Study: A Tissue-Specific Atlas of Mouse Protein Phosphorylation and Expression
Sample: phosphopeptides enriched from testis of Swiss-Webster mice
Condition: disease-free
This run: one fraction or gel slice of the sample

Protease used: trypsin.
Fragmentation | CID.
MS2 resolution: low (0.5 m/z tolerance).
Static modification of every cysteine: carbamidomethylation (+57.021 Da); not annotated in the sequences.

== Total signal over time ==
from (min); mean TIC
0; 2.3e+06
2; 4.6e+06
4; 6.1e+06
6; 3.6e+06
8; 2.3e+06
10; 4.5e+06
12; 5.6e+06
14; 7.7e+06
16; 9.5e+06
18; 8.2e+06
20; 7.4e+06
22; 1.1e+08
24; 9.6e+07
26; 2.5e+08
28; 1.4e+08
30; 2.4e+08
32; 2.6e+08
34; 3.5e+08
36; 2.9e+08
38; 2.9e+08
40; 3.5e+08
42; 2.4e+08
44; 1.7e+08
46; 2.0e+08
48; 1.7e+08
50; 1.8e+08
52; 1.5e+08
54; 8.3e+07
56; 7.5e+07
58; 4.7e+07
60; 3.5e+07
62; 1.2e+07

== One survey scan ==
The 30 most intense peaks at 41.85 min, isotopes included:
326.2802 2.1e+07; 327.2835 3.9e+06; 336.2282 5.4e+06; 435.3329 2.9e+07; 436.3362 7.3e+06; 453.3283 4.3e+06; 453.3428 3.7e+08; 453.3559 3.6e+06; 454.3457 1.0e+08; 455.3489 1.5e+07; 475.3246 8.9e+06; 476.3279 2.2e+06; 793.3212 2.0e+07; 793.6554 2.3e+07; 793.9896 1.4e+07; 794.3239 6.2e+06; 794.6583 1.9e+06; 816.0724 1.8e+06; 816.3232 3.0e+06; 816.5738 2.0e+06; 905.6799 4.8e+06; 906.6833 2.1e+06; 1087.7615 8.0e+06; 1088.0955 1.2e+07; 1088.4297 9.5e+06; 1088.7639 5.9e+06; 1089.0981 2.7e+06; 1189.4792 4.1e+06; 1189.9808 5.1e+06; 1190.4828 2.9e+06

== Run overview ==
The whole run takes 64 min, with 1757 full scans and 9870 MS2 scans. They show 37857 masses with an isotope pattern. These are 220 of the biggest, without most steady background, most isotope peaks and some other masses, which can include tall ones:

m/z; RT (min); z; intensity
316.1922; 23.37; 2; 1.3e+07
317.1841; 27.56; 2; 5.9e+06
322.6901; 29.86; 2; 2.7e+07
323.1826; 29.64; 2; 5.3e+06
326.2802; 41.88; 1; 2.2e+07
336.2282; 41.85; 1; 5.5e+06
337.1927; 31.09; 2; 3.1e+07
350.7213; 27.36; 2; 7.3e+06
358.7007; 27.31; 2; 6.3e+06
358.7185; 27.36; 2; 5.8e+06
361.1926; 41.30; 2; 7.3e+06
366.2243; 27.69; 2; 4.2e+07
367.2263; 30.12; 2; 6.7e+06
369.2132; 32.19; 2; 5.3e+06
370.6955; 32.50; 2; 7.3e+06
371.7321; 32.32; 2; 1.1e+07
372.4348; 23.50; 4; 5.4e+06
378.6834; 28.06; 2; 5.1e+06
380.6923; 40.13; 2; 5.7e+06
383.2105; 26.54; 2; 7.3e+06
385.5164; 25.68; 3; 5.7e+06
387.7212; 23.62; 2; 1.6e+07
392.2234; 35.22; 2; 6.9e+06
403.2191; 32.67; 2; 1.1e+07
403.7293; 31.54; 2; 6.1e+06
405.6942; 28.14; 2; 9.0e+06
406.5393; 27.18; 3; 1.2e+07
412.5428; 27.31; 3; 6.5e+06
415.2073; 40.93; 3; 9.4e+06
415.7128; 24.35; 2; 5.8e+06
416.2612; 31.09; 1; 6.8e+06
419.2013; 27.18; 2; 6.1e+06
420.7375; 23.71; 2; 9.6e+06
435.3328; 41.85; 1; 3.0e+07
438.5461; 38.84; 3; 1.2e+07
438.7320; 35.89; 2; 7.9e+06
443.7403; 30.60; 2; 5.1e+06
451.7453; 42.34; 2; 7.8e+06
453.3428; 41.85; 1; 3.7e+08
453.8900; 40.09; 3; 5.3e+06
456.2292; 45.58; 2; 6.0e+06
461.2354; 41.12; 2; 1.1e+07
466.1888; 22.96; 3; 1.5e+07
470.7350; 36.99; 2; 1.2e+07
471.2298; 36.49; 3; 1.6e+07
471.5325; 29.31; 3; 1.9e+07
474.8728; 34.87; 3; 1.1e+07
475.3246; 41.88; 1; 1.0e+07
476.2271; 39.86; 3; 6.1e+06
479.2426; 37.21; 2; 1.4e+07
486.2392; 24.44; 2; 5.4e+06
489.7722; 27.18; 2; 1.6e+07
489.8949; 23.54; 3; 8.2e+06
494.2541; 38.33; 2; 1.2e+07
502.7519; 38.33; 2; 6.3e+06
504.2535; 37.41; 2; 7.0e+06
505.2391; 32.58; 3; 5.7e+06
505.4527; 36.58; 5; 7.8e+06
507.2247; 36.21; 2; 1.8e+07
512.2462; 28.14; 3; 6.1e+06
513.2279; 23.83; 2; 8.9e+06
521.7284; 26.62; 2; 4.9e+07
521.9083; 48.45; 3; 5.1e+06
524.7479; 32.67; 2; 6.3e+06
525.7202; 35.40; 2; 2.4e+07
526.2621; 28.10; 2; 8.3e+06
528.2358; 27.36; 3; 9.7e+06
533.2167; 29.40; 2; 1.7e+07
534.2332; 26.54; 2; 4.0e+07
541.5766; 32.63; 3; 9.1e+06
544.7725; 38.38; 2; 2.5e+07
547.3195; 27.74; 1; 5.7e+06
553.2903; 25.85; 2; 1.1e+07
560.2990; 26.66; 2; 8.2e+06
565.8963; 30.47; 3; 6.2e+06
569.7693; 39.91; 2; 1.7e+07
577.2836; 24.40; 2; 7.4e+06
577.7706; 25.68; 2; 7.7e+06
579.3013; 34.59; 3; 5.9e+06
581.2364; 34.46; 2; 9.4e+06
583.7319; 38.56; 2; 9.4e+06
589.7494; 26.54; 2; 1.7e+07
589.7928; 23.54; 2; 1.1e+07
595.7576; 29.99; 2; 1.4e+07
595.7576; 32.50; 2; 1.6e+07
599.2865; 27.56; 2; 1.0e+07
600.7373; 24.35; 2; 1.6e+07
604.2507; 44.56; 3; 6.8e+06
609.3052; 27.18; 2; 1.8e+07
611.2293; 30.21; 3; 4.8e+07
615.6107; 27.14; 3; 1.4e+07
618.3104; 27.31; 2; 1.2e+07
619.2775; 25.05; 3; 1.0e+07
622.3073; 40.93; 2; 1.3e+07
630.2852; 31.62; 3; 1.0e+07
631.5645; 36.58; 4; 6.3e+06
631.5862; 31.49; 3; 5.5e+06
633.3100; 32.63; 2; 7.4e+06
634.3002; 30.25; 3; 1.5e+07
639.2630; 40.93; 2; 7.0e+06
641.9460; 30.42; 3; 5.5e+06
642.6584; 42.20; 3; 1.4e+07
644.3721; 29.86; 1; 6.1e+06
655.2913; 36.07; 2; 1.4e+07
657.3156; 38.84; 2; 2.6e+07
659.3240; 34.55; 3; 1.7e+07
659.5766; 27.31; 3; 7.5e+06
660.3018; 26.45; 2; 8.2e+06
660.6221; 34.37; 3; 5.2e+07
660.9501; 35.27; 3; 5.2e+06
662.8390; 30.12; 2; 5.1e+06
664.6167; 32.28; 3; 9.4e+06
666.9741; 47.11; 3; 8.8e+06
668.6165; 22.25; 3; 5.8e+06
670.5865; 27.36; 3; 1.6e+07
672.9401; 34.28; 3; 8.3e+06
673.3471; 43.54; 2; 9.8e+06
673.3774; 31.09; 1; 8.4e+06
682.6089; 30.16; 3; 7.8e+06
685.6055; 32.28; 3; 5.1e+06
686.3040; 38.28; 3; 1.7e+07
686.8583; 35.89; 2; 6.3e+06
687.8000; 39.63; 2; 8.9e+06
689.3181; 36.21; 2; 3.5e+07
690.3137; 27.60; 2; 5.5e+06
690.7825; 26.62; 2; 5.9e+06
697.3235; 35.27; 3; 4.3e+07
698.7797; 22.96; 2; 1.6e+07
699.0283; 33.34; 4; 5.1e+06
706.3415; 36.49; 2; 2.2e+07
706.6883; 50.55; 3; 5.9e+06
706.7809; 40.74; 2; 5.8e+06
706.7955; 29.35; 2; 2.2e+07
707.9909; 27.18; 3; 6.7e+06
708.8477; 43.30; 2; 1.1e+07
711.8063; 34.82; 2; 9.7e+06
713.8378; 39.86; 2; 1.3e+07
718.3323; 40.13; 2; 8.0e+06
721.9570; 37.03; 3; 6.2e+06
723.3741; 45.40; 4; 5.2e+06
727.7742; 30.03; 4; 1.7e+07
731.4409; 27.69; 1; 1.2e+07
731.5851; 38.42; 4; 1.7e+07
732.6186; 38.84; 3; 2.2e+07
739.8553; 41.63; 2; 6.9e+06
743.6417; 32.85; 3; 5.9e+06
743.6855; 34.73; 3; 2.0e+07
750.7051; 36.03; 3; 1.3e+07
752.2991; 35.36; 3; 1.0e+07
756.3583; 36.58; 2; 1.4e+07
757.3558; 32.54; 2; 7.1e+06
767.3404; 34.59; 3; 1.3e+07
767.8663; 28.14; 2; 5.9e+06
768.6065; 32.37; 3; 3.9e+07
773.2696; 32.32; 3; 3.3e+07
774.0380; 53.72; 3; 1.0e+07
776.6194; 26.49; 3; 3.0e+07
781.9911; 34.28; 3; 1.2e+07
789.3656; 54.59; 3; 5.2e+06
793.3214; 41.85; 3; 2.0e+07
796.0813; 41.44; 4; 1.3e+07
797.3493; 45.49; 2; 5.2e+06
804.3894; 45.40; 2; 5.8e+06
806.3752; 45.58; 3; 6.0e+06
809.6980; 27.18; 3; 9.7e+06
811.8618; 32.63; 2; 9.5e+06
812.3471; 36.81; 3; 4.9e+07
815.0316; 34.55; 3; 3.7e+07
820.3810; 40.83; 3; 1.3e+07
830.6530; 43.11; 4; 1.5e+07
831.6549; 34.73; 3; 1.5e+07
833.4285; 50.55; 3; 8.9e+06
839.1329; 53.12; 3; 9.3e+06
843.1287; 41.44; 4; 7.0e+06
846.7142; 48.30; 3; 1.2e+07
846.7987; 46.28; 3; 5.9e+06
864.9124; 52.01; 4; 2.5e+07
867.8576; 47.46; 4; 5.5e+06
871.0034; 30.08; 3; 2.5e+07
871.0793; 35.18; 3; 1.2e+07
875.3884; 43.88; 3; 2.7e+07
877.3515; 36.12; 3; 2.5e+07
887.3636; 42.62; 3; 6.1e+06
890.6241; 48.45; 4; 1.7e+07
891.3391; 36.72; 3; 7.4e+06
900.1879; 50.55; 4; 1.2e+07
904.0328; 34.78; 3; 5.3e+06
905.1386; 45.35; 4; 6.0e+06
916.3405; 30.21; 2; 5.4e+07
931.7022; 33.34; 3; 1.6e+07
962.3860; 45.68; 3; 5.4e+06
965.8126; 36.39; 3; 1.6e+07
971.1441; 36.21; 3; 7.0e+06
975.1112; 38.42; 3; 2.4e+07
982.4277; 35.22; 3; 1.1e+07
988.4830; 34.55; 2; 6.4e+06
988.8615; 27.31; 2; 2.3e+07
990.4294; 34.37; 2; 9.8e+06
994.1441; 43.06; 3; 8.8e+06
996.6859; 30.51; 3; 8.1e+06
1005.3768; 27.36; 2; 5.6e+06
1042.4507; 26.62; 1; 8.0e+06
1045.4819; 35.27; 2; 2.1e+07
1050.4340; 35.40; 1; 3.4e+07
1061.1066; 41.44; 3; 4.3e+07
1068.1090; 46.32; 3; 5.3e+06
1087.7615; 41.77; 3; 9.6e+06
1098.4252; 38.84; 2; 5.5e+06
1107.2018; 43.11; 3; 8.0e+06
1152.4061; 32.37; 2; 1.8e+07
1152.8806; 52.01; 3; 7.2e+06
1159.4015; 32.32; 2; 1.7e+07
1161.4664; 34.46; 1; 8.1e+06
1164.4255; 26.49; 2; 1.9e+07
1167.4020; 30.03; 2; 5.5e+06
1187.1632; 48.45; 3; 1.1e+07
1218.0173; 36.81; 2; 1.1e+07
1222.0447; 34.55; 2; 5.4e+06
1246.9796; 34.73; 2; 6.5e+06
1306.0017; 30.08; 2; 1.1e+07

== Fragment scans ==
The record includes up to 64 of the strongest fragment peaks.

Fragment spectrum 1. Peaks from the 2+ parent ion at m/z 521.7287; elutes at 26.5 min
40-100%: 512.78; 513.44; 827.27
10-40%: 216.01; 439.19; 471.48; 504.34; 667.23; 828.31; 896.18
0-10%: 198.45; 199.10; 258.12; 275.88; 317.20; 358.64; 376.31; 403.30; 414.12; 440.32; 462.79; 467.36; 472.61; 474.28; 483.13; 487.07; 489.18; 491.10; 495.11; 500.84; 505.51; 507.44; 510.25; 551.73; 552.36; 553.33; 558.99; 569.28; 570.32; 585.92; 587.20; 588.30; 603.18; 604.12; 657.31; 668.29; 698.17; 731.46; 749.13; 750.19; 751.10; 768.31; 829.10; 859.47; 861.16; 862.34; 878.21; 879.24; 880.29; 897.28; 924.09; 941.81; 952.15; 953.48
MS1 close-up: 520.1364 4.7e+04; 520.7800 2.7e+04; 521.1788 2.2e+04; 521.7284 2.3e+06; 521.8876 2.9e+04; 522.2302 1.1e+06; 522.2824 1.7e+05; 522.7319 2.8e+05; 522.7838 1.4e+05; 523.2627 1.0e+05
Candidate: TNCDLYEK
Probability: 99%
Ions assigned: b2-NH3 = 199.10; b2 = 216.01; y2-H2O = 258.12; y6++ = 414.12; y3 = 439.19; y3 isotope = 440.32; y7++ = 471.48; b4 = 491.10; prec-H2O++ = 512.78; y4 = 552.36; b5-NH3 = 587.20; b5-NH3 isotope = 588.30; b5 = 604.12; y5 = 667.23; y5 isotope = 668.29; b6-H2O = 749.13; b6-NH3 = 750.19; b6-NH3 isotope = 751.10; y6 = 827.27; y6 isotope = 828.31; b7-NH3 = 879.24; b7 = 896.18; b7 isotope = 897.28

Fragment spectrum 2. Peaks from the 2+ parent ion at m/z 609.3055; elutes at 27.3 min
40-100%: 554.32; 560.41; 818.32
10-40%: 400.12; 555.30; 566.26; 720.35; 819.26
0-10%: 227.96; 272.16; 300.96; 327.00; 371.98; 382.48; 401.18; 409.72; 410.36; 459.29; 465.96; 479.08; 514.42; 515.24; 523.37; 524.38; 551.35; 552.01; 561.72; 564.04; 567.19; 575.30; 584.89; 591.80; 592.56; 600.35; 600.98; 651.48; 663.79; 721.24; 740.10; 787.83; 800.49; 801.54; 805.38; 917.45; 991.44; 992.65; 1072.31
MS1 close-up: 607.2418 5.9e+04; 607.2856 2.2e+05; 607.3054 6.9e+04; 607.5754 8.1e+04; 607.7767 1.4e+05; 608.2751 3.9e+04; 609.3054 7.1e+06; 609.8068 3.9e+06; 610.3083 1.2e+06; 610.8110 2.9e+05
Candidate: TAQVPS[Phospho]PPRGK
Probability: 99%
Ions assigned: b3 = 300.96; b4 = 400.12; b4 isotope = 401.18; y7++ = 409.72; y9++ = 523.37; y5 = 554.32; y5 isotope = 555.30; prec-H3PO4++ = 560.41; b6-H3PO4 = 566.26; b6-H3PO4 isotope = 567.19; prec-H2O++ = 600.35; y7-H3PO4 = 720.35; y7 = 818.32; y7 isotope = 819.26; y8 = 917.45

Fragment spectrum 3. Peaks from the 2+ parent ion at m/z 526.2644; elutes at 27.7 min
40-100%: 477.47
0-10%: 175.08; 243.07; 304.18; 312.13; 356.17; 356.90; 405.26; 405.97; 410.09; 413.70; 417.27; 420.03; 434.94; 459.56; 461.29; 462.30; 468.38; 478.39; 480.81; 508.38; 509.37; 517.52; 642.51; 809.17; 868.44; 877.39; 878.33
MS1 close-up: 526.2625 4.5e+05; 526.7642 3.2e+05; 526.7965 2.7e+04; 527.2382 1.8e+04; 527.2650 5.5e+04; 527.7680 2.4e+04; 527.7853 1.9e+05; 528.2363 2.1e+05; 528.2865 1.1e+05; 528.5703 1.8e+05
Candidate: IES[Phospho]PKLER
Probability: 98%
Ions assigned: y1 = 175.08; b3-H3PO4 = 312.13; y6-H3PO4++ = 356.17; y6++ = 405.26; prec-H3PO4++ = 477.47; y5 = 642.51; b7 = 877.39; b7 isotope = 878.33

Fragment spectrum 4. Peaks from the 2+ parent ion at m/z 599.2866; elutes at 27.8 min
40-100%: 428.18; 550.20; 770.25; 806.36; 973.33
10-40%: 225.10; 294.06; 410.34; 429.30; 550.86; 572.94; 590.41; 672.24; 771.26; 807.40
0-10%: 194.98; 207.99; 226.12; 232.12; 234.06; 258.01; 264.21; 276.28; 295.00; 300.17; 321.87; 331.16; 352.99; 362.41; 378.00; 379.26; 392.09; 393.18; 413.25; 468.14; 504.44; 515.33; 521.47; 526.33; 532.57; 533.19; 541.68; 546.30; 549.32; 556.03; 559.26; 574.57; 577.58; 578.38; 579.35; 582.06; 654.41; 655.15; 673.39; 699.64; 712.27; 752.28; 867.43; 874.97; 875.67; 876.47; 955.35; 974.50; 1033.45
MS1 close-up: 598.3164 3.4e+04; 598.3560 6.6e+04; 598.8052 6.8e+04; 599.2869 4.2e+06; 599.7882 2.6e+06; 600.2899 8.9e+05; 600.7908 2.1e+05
Candidate: SHS[Phospho]PLPAPPSK
Probability: 99%
Ions assigned: b2 = 225.10; y2 = 234.06; b3-H3PO4 = 294.06; y3 = 331.16; b3 = 392.09; y4 = 428.18; y4 isotope = 429.30; prec-H3PO4++ = 550.20; prec-H2O++ = 590.41; b7-H3PO4 = 672.24; b7-H3PO4 isotope = 673.39; b7-H2O = 752.28; b7 = 770.25; b7 isotope = 771.26; y8 = 806.36; y8 isotope = 807.40; b8 = 867.43; y9-H2O = 955.35; y9 = 973.33; y9 isotope = 974.50; b10-H2O = 1033.45

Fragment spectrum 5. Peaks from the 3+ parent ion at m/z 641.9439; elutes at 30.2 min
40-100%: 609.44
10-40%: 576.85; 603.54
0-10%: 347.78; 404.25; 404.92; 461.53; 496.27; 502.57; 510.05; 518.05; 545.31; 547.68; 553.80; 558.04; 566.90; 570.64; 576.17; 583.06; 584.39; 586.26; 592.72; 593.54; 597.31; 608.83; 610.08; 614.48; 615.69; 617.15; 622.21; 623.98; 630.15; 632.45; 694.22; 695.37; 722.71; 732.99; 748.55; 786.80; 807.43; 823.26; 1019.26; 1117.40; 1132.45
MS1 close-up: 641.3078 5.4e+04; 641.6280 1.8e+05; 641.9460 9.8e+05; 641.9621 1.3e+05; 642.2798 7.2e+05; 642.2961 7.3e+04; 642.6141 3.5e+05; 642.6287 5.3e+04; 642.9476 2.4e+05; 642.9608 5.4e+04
Candidate: ANS[Phospho]KSEGS[Phospho]PVLPHEPSK
Probability: 75%
Not ruled out: ANSKS[Phospho]EGS[Phospho]PVLPHEPSK (prob. 20%); ANS[Phospho]KS[Phospho]EGSPVLPHEPSK (prob. 5%)
Localization is not certain.
Ions assigned for the first candidate: y6++ = 347.78; y9++ = 502.57; b11-H3PO4++ = 566.90; y10-H2O++ = 576.85; y5 = 597.31; prec-H3PO4+++ = 609.44; y6 = 694.22; y6 isotope = 695.37; b14-H3PO4++ = 748.55; y7 = 807.43; b8-H3PO4 = 823.26; b10 = 1117.40; b11-H3PO4 = 1132.45

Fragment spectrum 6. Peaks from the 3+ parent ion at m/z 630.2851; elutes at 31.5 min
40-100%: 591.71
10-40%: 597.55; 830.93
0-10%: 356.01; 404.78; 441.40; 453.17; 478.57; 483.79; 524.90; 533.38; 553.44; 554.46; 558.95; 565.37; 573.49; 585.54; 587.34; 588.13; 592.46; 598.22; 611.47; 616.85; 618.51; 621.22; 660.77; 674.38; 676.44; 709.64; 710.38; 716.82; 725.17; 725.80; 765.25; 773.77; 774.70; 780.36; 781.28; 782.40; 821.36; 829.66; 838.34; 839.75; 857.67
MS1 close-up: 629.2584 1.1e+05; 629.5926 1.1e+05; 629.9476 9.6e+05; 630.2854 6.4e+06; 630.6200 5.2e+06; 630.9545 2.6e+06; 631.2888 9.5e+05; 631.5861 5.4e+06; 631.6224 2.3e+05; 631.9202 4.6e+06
Candidate: EVIEAS[Phospho]DKEGLS[Phospho]PAKR
Probability: 99%
Ions assigned: y9++ = 533.38; prec-H3PO4+++ = 597.55; y11++ = 674.38; y14++ = 830.93

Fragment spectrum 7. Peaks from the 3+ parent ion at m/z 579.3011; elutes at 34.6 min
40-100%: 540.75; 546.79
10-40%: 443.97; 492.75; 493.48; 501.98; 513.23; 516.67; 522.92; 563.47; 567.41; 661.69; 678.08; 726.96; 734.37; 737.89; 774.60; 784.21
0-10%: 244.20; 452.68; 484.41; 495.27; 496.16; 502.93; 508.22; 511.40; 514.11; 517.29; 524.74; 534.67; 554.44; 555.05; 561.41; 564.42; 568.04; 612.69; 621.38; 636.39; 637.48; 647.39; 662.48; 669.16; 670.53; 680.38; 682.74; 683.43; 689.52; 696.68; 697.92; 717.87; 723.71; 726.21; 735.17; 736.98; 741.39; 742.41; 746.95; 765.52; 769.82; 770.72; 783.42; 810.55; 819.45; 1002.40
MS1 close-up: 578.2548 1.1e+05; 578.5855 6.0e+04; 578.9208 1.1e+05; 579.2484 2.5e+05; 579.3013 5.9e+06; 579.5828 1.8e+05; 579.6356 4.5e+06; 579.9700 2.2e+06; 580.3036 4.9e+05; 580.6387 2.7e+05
Candidate: VAIIRT[Phospho]PPKS[Phospho]PATPK
Probability: 75%
Not ruled out: VAIIRTPPKS[Phospho]PAT[Phospho]PK (prob. 25%)
Localization is not certain.
Ions assigned for the first candidate: y2 = 244.20; y5-H2O = 495.27; y5-H2O isotope = 496.16; y9++ = 501.98; y5 = 513.23; y13+++ = 522.92; prec-H3PO4+++ = 546.79; b10-H3PO4++ = 563.47; y11-H3PO4++ = 621.38; b6-H3PO4 = 636.39; b12-H3PO4++ = 647.39; y11++ = 670.53; y12-H3PO4++ = 678.08; y6 = 680.38; y12++ = 726.96; b6 = 734.37; b6 isotope = 735.17; b13-H2O++ = 737.89; y13-H2O++ = 774.60; y13++ = 783.42; y9 = 1002.40

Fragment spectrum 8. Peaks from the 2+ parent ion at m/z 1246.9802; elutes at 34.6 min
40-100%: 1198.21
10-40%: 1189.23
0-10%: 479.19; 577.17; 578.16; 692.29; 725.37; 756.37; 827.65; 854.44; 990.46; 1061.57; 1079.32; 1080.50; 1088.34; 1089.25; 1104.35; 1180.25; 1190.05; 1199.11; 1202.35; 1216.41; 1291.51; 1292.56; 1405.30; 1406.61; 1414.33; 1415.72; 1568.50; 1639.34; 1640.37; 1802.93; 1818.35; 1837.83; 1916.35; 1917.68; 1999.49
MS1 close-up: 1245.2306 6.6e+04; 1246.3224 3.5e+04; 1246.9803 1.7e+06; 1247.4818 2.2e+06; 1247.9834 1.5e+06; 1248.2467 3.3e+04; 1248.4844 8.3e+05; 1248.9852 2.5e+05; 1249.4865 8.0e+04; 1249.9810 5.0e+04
Candidate: RAS[Phospho]VCAEAYNPDEEEDDAESR
Probability: 90%
Ions assigned: y5 = 577.17; y5 isotope = 578.16; y6 = 692.29; b7-H3PO4 = 756.37; b9-H3PO4 = 990.46; y9 = 1079.32; y9 isotope = 1080.50; b10-H3PO4 = 1104.35; prec-H3PO4++ = 1198.21; b10 = 1202.35; y11 = 1291.51; y11 isotope = 1292.56; b12 = 1414.33; y14 = 1639.34; y14 isotope = 1640.37; b16 = 1916.35

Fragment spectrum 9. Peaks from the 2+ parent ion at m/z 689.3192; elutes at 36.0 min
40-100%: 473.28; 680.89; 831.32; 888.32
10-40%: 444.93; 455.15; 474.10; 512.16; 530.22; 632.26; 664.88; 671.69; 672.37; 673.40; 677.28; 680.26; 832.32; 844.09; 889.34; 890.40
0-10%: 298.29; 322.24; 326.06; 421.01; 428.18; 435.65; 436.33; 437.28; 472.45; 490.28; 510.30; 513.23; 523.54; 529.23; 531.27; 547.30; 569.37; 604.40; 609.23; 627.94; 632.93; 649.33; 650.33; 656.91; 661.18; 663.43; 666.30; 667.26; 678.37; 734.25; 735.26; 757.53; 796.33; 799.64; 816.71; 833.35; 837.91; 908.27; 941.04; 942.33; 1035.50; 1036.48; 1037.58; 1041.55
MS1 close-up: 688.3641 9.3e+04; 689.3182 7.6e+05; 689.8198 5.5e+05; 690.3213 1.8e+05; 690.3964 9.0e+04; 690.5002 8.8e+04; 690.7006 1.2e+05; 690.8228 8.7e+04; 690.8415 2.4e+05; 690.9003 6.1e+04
Candidate: GGGGNFGPGPGSNFR
Probability: 99%
Ions assigned: y2 = 322.24; b5-NH3 = 326.06; y9++ = 444.93; b6 = 490.28; b7-H2O = 529.23; b7-NH3 = 530.22; b7-NH3 isotope = 531.27; b7 = 547.30; y13++ = 632.26; y6 = 677.28; y6 isotope = 678.37; prec-H2O++ = 680.26; y7 = 734.25; y7 isotope = 735.26; y8 = 831.32; y8 isotope = 832.32; y9 = 888.32; y9 isotope = 889.34; b12 = 942.33; y10 = 1035.50

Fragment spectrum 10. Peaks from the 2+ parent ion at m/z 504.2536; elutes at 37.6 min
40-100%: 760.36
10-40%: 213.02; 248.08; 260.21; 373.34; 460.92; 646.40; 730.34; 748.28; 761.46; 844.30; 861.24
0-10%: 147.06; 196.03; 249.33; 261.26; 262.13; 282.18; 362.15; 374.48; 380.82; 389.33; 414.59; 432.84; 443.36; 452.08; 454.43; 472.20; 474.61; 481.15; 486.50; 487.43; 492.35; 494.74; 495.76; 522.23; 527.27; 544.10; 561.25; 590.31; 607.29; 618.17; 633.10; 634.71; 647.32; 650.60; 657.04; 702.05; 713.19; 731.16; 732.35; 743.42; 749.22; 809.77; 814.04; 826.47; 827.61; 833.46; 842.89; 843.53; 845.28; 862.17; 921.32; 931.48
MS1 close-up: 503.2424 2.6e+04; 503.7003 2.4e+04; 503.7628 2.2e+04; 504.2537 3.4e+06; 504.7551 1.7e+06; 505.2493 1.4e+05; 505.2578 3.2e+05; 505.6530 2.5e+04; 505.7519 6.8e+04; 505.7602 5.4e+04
Candidate: SCNCLLLK
Probability: 99%
Ions assigned: y1 = 147.06; b2 = 248.08; y2 = 260.21; b3 = 362.15; y3 = 373.34; y3 isotope = 374.48; y7++ = 460.92; y4 = 486.50; b4 = 522.23; b5-NH3 = 618.17; y5 = 646.40; y5 isotope = 647.32; b6-H2O = 730.34; y6-NH3 = 743.42; b6 = 748.28; b6 isotope = 749.22; y6 = 760.36; y6 isotope = 761.46; b7-H2O = 843.53; b7-NH3 = 844.30; b7-NH3 isotope = 845.28; b7 = 861.24; b7 isotope = 862.17

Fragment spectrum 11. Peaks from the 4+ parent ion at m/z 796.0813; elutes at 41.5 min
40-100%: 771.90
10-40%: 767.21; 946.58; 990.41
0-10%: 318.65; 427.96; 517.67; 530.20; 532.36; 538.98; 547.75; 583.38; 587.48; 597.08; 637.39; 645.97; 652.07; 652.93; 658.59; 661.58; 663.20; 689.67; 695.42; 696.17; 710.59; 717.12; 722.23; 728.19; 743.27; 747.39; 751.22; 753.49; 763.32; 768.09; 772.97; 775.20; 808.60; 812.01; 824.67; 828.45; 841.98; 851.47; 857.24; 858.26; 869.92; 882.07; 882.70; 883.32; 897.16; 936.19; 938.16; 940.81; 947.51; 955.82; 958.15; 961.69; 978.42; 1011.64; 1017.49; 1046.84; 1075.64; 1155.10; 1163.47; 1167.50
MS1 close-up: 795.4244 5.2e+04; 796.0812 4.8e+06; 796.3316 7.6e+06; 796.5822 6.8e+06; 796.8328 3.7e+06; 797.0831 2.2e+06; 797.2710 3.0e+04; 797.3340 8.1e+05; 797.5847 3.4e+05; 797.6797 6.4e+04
Candidate: NVRS[Phospho]DVS[Phospho]DQEEDEESERCPVSINLSK
Probability: 98%
Ions assigned: b9-H3PO4++ = 532.36; b10-H3PO4++ = 597.08; b6 = 751.22; prec-H3PO4++++ = 771.90; y15++ = 882.07; y16++ = 946.58; y24+++ or y25-H3PO4+++ = 990.41

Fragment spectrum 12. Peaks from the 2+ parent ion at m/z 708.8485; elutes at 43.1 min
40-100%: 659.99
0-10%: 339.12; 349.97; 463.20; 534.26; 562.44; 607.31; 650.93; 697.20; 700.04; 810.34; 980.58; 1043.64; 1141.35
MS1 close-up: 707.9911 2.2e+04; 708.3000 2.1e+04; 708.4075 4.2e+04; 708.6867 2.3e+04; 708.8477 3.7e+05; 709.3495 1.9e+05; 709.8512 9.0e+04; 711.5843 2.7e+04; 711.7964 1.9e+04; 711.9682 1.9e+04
Candidate: RIS[Phospho]GLIYEETR
Probability: 99%
Ions assigned: b3-H3PO4 = 339.12; y4 = 534.26; b5 = 607.31; prec-H3PO4++ = 659.99; y8 = 980.58; b9-H3PO4 = 1043.64

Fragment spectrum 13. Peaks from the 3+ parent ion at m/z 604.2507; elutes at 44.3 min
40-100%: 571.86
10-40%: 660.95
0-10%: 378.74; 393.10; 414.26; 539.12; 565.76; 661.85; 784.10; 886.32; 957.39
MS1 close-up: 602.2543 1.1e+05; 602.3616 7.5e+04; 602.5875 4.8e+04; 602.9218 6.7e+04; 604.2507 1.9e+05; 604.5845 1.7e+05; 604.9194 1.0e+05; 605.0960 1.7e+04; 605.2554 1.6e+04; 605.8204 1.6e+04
Candidate: S[Phospho]RS[Phospho]PHEAGFCVYLK
Probability: 90%
Ions assigned: b3-H3PO4 = 393.10; b7-H3PO4++ = 414.26; prec-H3PO4+++ = 571.86; y11++ = 660.95; y7 = 886.32; y8 = 957.39

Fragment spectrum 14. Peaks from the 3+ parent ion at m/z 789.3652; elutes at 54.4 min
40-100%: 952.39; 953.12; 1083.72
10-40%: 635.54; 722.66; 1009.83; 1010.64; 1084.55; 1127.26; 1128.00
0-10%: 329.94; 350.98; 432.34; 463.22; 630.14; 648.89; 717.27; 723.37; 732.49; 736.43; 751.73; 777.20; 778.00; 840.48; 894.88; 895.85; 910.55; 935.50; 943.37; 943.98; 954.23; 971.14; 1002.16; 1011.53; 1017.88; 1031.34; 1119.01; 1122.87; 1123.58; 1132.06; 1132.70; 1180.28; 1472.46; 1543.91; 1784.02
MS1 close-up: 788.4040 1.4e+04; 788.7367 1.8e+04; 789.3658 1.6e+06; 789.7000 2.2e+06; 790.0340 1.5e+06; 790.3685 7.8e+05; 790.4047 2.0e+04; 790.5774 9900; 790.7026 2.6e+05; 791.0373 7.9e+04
Candidate: ISFDPQDTFESEFYLDEKR
Probability: 90%
Ions assigned: b4 = 463.22; y15+++ = 635.54; y17+++ or y11-H2O++ = 722.66; y18+++ = 751.73; y15++ = 952.39; y16++ = 1009.83; y17++ = 1083.72; y18++ = 1127.26; b10 = 1180.28

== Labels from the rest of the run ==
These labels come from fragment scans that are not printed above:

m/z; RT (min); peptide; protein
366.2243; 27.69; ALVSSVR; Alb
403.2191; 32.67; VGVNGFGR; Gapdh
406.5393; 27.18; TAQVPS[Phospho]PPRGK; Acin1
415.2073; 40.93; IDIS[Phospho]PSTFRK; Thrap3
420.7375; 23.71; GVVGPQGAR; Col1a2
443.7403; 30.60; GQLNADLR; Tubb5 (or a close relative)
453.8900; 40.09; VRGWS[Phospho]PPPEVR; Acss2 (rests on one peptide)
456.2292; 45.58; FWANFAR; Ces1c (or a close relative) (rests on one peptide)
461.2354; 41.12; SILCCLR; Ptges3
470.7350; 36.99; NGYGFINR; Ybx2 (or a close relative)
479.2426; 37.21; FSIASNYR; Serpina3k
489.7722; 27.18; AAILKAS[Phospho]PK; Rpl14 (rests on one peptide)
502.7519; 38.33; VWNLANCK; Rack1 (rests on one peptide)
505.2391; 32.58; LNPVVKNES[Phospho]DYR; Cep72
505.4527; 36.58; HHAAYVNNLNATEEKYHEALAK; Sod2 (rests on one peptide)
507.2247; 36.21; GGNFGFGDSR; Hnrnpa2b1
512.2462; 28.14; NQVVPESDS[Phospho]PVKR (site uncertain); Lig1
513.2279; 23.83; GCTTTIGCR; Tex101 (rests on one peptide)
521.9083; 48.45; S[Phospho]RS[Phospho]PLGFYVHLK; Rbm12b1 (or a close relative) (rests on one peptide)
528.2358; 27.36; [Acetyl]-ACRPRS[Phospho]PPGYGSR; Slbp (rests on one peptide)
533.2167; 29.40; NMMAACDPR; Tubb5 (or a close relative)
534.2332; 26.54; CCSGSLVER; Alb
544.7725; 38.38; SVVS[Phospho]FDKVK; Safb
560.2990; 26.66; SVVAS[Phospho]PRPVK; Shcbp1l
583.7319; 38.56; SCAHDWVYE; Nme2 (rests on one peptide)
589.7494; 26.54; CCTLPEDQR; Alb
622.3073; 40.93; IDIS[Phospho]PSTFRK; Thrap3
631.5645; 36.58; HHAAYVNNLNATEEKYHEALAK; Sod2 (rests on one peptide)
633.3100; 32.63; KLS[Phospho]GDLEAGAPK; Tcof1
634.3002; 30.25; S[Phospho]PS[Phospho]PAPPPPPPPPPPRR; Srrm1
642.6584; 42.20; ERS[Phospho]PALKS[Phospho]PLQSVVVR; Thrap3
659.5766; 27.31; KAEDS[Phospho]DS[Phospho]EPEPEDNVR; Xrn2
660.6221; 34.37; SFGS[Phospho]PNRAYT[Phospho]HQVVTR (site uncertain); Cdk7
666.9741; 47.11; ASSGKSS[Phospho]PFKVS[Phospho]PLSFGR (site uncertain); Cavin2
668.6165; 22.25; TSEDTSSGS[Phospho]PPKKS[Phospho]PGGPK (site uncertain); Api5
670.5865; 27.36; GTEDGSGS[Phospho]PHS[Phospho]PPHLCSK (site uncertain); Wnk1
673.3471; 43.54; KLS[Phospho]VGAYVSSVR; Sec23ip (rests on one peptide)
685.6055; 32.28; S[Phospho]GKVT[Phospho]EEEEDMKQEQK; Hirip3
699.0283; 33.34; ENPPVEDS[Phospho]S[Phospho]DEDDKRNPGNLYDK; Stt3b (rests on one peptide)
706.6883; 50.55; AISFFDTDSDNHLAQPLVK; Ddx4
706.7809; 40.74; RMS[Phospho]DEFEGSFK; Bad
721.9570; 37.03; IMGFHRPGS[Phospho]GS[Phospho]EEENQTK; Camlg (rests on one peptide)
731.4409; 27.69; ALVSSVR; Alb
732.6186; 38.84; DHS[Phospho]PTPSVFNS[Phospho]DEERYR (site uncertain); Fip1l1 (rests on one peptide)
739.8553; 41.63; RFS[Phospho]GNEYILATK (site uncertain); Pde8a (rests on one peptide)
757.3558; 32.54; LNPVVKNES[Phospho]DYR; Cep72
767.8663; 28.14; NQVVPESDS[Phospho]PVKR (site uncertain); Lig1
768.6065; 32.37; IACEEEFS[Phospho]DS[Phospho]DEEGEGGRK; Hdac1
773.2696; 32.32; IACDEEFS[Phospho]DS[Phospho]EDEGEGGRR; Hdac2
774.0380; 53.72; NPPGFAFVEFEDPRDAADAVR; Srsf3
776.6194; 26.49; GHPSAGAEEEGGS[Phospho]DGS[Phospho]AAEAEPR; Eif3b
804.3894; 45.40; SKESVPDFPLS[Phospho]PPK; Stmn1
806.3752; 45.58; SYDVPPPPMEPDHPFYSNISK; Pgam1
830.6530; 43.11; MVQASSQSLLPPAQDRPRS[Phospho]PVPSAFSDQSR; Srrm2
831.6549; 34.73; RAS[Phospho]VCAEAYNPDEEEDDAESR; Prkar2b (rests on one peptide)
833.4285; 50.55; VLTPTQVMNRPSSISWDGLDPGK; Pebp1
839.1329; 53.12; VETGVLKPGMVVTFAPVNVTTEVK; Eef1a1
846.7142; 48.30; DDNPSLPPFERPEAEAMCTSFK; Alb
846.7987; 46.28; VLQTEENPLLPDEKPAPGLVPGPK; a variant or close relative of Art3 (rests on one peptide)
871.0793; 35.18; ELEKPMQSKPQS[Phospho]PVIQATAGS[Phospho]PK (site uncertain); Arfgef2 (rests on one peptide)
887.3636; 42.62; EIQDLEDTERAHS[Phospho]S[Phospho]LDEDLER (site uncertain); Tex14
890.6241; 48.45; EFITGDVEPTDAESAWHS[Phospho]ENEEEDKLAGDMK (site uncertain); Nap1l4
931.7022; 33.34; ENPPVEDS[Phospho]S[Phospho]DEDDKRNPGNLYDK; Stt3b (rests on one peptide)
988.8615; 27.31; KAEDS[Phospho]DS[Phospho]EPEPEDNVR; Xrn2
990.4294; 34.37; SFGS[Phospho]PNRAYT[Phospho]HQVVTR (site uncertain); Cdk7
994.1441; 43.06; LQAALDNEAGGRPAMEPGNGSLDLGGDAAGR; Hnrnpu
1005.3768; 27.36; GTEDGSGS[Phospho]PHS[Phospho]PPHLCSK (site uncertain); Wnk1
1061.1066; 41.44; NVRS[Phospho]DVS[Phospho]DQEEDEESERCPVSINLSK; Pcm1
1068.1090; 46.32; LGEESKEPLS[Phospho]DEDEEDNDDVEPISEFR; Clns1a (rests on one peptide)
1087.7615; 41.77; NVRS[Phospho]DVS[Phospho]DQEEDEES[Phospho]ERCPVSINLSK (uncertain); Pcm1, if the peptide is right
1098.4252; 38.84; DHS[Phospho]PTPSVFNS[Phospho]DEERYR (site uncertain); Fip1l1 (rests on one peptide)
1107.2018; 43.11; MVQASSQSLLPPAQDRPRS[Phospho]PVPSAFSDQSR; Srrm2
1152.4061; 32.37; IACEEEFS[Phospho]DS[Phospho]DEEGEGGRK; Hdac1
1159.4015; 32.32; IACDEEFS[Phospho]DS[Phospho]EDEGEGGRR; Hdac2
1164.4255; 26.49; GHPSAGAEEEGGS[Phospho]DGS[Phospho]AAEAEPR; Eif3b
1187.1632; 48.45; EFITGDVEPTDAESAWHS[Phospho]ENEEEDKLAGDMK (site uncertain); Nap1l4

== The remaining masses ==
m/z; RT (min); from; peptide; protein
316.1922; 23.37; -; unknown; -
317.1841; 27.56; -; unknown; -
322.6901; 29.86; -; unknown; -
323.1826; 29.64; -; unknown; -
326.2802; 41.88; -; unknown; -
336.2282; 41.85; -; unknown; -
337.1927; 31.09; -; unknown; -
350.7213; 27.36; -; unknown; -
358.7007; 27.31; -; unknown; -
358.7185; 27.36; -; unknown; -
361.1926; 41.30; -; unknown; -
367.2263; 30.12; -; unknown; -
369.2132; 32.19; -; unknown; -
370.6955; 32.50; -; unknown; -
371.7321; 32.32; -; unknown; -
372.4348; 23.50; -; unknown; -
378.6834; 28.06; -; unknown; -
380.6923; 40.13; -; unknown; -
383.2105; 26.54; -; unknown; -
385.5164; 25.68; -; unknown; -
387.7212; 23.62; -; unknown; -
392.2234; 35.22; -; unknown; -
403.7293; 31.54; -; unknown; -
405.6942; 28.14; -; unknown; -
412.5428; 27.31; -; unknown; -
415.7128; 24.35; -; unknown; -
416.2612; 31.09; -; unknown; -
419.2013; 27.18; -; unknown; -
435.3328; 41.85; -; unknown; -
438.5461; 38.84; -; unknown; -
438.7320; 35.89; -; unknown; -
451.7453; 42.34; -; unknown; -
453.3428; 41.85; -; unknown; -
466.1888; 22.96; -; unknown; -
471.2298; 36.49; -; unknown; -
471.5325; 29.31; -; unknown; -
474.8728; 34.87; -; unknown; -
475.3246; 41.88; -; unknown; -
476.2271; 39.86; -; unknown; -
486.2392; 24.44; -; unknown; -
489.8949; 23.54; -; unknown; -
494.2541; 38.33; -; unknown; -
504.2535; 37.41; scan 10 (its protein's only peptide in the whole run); SCNCLLLK; Eno1 (rests on one peptide)
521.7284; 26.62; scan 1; TNCDLYEK; Alb
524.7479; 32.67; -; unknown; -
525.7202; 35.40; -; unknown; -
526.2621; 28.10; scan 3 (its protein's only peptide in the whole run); IES[Phospho]PKLER; Hsph1 (rests on one peptide)
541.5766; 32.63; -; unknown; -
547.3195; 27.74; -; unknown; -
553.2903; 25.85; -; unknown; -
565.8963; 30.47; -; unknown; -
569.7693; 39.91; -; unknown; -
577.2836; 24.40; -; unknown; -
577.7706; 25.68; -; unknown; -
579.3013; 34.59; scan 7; VAIIRT[Phospho]PPKS[Phospho]PATPK (site uncertain); Map2
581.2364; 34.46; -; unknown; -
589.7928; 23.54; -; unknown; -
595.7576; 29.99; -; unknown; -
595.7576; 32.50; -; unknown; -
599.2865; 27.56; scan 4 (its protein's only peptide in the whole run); SHS[Phospho]PLPAPPSK; Srsf6 (rests on one peptide)
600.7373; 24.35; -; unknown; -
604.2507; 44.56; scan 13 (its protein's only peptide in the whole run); S[Phospho]RS[Phospho]PHEAGFCVYLK; Rbm12 (rests on one peptide)
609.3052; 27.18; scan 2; TAQVPS[Phospho]PPRGK; Acin1
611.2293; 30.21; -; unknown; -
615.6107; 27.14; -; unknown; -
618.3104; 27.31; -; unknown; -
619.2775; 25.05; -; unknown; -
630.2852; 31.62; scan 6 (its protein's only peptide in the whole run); EVIEAS[Phospho]DKEGLS[Phospho]PAKR; Prp4k (rests on one peptide)
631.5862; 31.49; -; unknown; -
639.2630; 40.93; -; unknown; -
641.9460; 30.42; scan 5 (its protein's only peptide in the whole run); ANS[Phospho]KSEGS[Phospho]PVLPHEPSK (site uncertain); Tnik (rests on one peptide)
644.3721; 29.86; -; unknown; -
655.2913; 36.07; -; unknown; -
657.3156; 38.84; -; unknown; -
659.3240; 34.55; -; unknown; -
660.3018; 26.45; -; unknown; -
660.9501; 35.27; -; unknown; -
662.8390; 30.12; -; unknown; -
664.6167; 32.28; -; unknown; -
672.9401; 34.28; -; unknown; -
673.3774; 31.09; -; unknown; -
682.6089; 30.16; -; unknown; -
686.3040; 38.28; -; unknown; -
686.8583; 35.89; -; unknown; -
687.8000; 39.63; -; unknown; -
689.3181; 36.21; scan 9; GGGGNFGPGPGSNFR; Hnrnpa2b1
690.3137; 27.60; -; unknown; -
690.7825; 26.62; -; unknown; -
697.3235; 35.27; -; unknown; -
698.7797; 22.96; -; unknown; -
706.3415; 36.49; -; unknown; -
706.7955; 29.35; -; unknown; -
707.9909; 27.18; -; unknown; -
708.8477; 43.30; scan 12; RIS[Phospho]GLIYEETR; H4c1
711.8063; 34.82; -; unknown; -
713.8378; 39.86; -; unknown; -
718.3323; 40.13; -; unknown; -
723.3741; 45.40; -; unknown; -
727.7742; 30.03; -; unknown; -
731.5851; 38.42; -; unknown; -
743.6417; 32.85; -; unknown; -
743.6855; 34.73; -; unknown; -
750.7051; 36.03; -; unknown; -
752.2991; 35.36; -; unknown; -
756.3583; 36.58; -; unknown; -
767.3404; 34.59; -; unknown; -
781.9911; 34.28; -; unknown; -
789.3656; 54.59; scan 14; ISFDPQDTFESEFYLDEKR; Serpina3k (or a close relative)
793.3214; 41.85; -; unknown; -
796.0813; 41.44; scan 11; NVRS[Phospho]DVS[Phospho]DQEEDEESERCPVSINLSK; Pcm1
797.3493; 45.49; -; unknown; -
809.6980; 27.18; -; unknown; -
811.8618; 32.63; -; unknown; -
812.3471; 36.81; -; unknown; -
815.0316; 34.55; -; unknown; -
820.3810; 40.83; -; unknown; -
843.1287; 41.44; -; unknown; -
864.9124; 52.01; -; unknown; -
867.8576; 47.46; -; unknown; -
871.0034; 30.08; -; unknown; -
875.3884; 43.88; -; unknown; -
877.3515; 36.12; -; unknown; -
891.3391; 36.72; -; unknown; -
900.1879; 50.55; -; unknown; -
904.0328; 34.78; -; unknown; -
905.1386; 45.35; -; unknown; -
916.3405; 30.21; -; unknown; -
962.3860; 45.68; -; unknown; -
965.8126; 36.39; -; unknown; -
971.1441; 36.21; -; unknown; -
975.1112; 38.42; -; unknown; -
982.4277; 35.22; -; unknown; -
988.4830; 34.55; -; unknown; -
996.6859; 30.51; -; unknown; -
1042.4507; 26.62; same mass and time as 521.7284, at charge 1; TNCDLYEK; Alb
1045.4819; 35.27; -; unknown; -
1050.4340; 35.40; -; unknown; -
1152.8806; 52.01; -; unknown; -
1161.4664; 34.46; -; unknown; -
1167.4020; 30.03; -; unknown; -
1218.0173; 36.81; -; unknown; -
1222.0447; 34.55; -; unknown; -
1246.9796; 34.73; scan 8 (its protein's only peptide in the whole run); RAS[Phospho]VCAEAYNPDEEEDDAESR; Prkar2b (rests on one peptide)
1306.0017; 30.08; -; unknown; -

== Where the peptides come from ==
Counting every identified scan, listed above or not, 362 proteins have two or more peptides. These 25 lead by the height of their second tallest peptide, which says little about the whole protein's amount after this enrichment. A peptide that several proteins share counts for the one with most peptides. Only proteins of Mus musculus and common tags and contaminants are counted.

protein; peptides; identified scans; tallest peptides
Albumin (Alb, P07724); 15; 21; 4.9e+07 4.2e+07 4.0e+07
Serine/arginine repetitive matrix protein 1 (Srrm1, Q52KI8); 8; 21; 4.3e+07 2.6e+07 1.5e+07
Heterogeneous nuclear ribonucleoproteins A2/B1 (Hnrnpa2b1, O88569); 6; 8; 3.5e+07 1.8e+07 5.0e+06
Thyroid hormone receptor-associated protein 3 (Thrap3, Q569Z6); 3; 4; 1.4e+07 9.4e+06 0
Glyceraldehyde-3-phosphate dehydrogenase (Gapdh, P16858); 4; 5; 1.1e+07 9.3e+06 2.3e+06
Serine protease inhibitor A3K (Serpina3k, P07759); 3; 4; 1.4e+07 5.2e+06 5.2e+05
Tubulin beta-5 chain (Tubb5, P99024) (or a close relative); 9; 14; 1.7e+07 5.1e+06 7.9e+05
Synaptonemal complex protein 2 (Sycp2, Q9CUU3); 6; 17; 1.7e+07 4.7e+06 1.0e+06
Serine/arginine repetitive matrix protein 2 (Srrm2, Q8BTI8); 17; 39; 1.5e+07 4.6e+06 2.7e+06
Vimentin (Vim, P20152); 6; 6; 4.6e+06 4.2e+06 2.5e+06
PC4 and SFRS1-interacting protein (Psip1, Q99JF8); 6; 16; 2.5e+07 4.0e+06 2.2e+06
Heterogeneous nuclear ribonucleoprotein M (Hnrnpm, Q9D0E1); 14; 16; 4.8e+06 3.7e+06 3.0e+06
Bcl-2-associated transcription factor 1 (Bclaf1, Q8K019); 3; 5; 1.1e+07 3.5e+06 0
T-complex protein 1 subunit beta (Cct2, P80314); 4; 4; 3.4e+06 2.8e+06 7.8e+05
Peroxiredoxin-2 (Prdx2, Q61171); 2; 2; 3.5e+06 2.8e+06
Glutathione S-transferase Mu 2 (Gstm2, P15626); 8; 11; 4.3e+06 2.7e+06 1.9e+06
Bcl2-associated agonist of cell death (Bad, Q61337); 2; 8; 5.8e+06 2.7e+06
SWI/SNF-related matrix-associated actin-dependent regulator of chromatin subfamily A containing DEAD/H box 1 (Smarcad1, Q04692); 3; 5; 4.3e+06 2.7e+06 3.2e+05
Heterogeneous nuclear ribonucleoprotein U (Hnrnpu, Q8VEK3); 2; 4; 8.8e+06 2.5e+06
Actin, cytoplasmic 2 (Actg1, P63260) (or a close relative); 9; 9; 3.2e+06 2.4e+06 2.2e+06
Glutathione S-transferase Mu 1 (Gstm1, P10649); 5; 5; 4.8e+06 2.4e+06 1.0e+06
Testicular spindle-associated protein SHCBP1L (Shcbp1l, Q3TTP0); 3; 3; 8.2e+06 2.3e+06 3.5e+05
Stathmin (Stmn1, P54227); 2; 5; 5.8e+06 2.1e+06
Pyruvate kinase PKM (Pkm, P52480); 5; 7; 2.5e+06 2.0e+06 4.5e+05
Nuclear ubiquitous casein and cyclin-dependent kinase substrate 1 (Nucks1, Q80XU3); 3; 6; 2.5e+06 2.0e+06 4.7e+05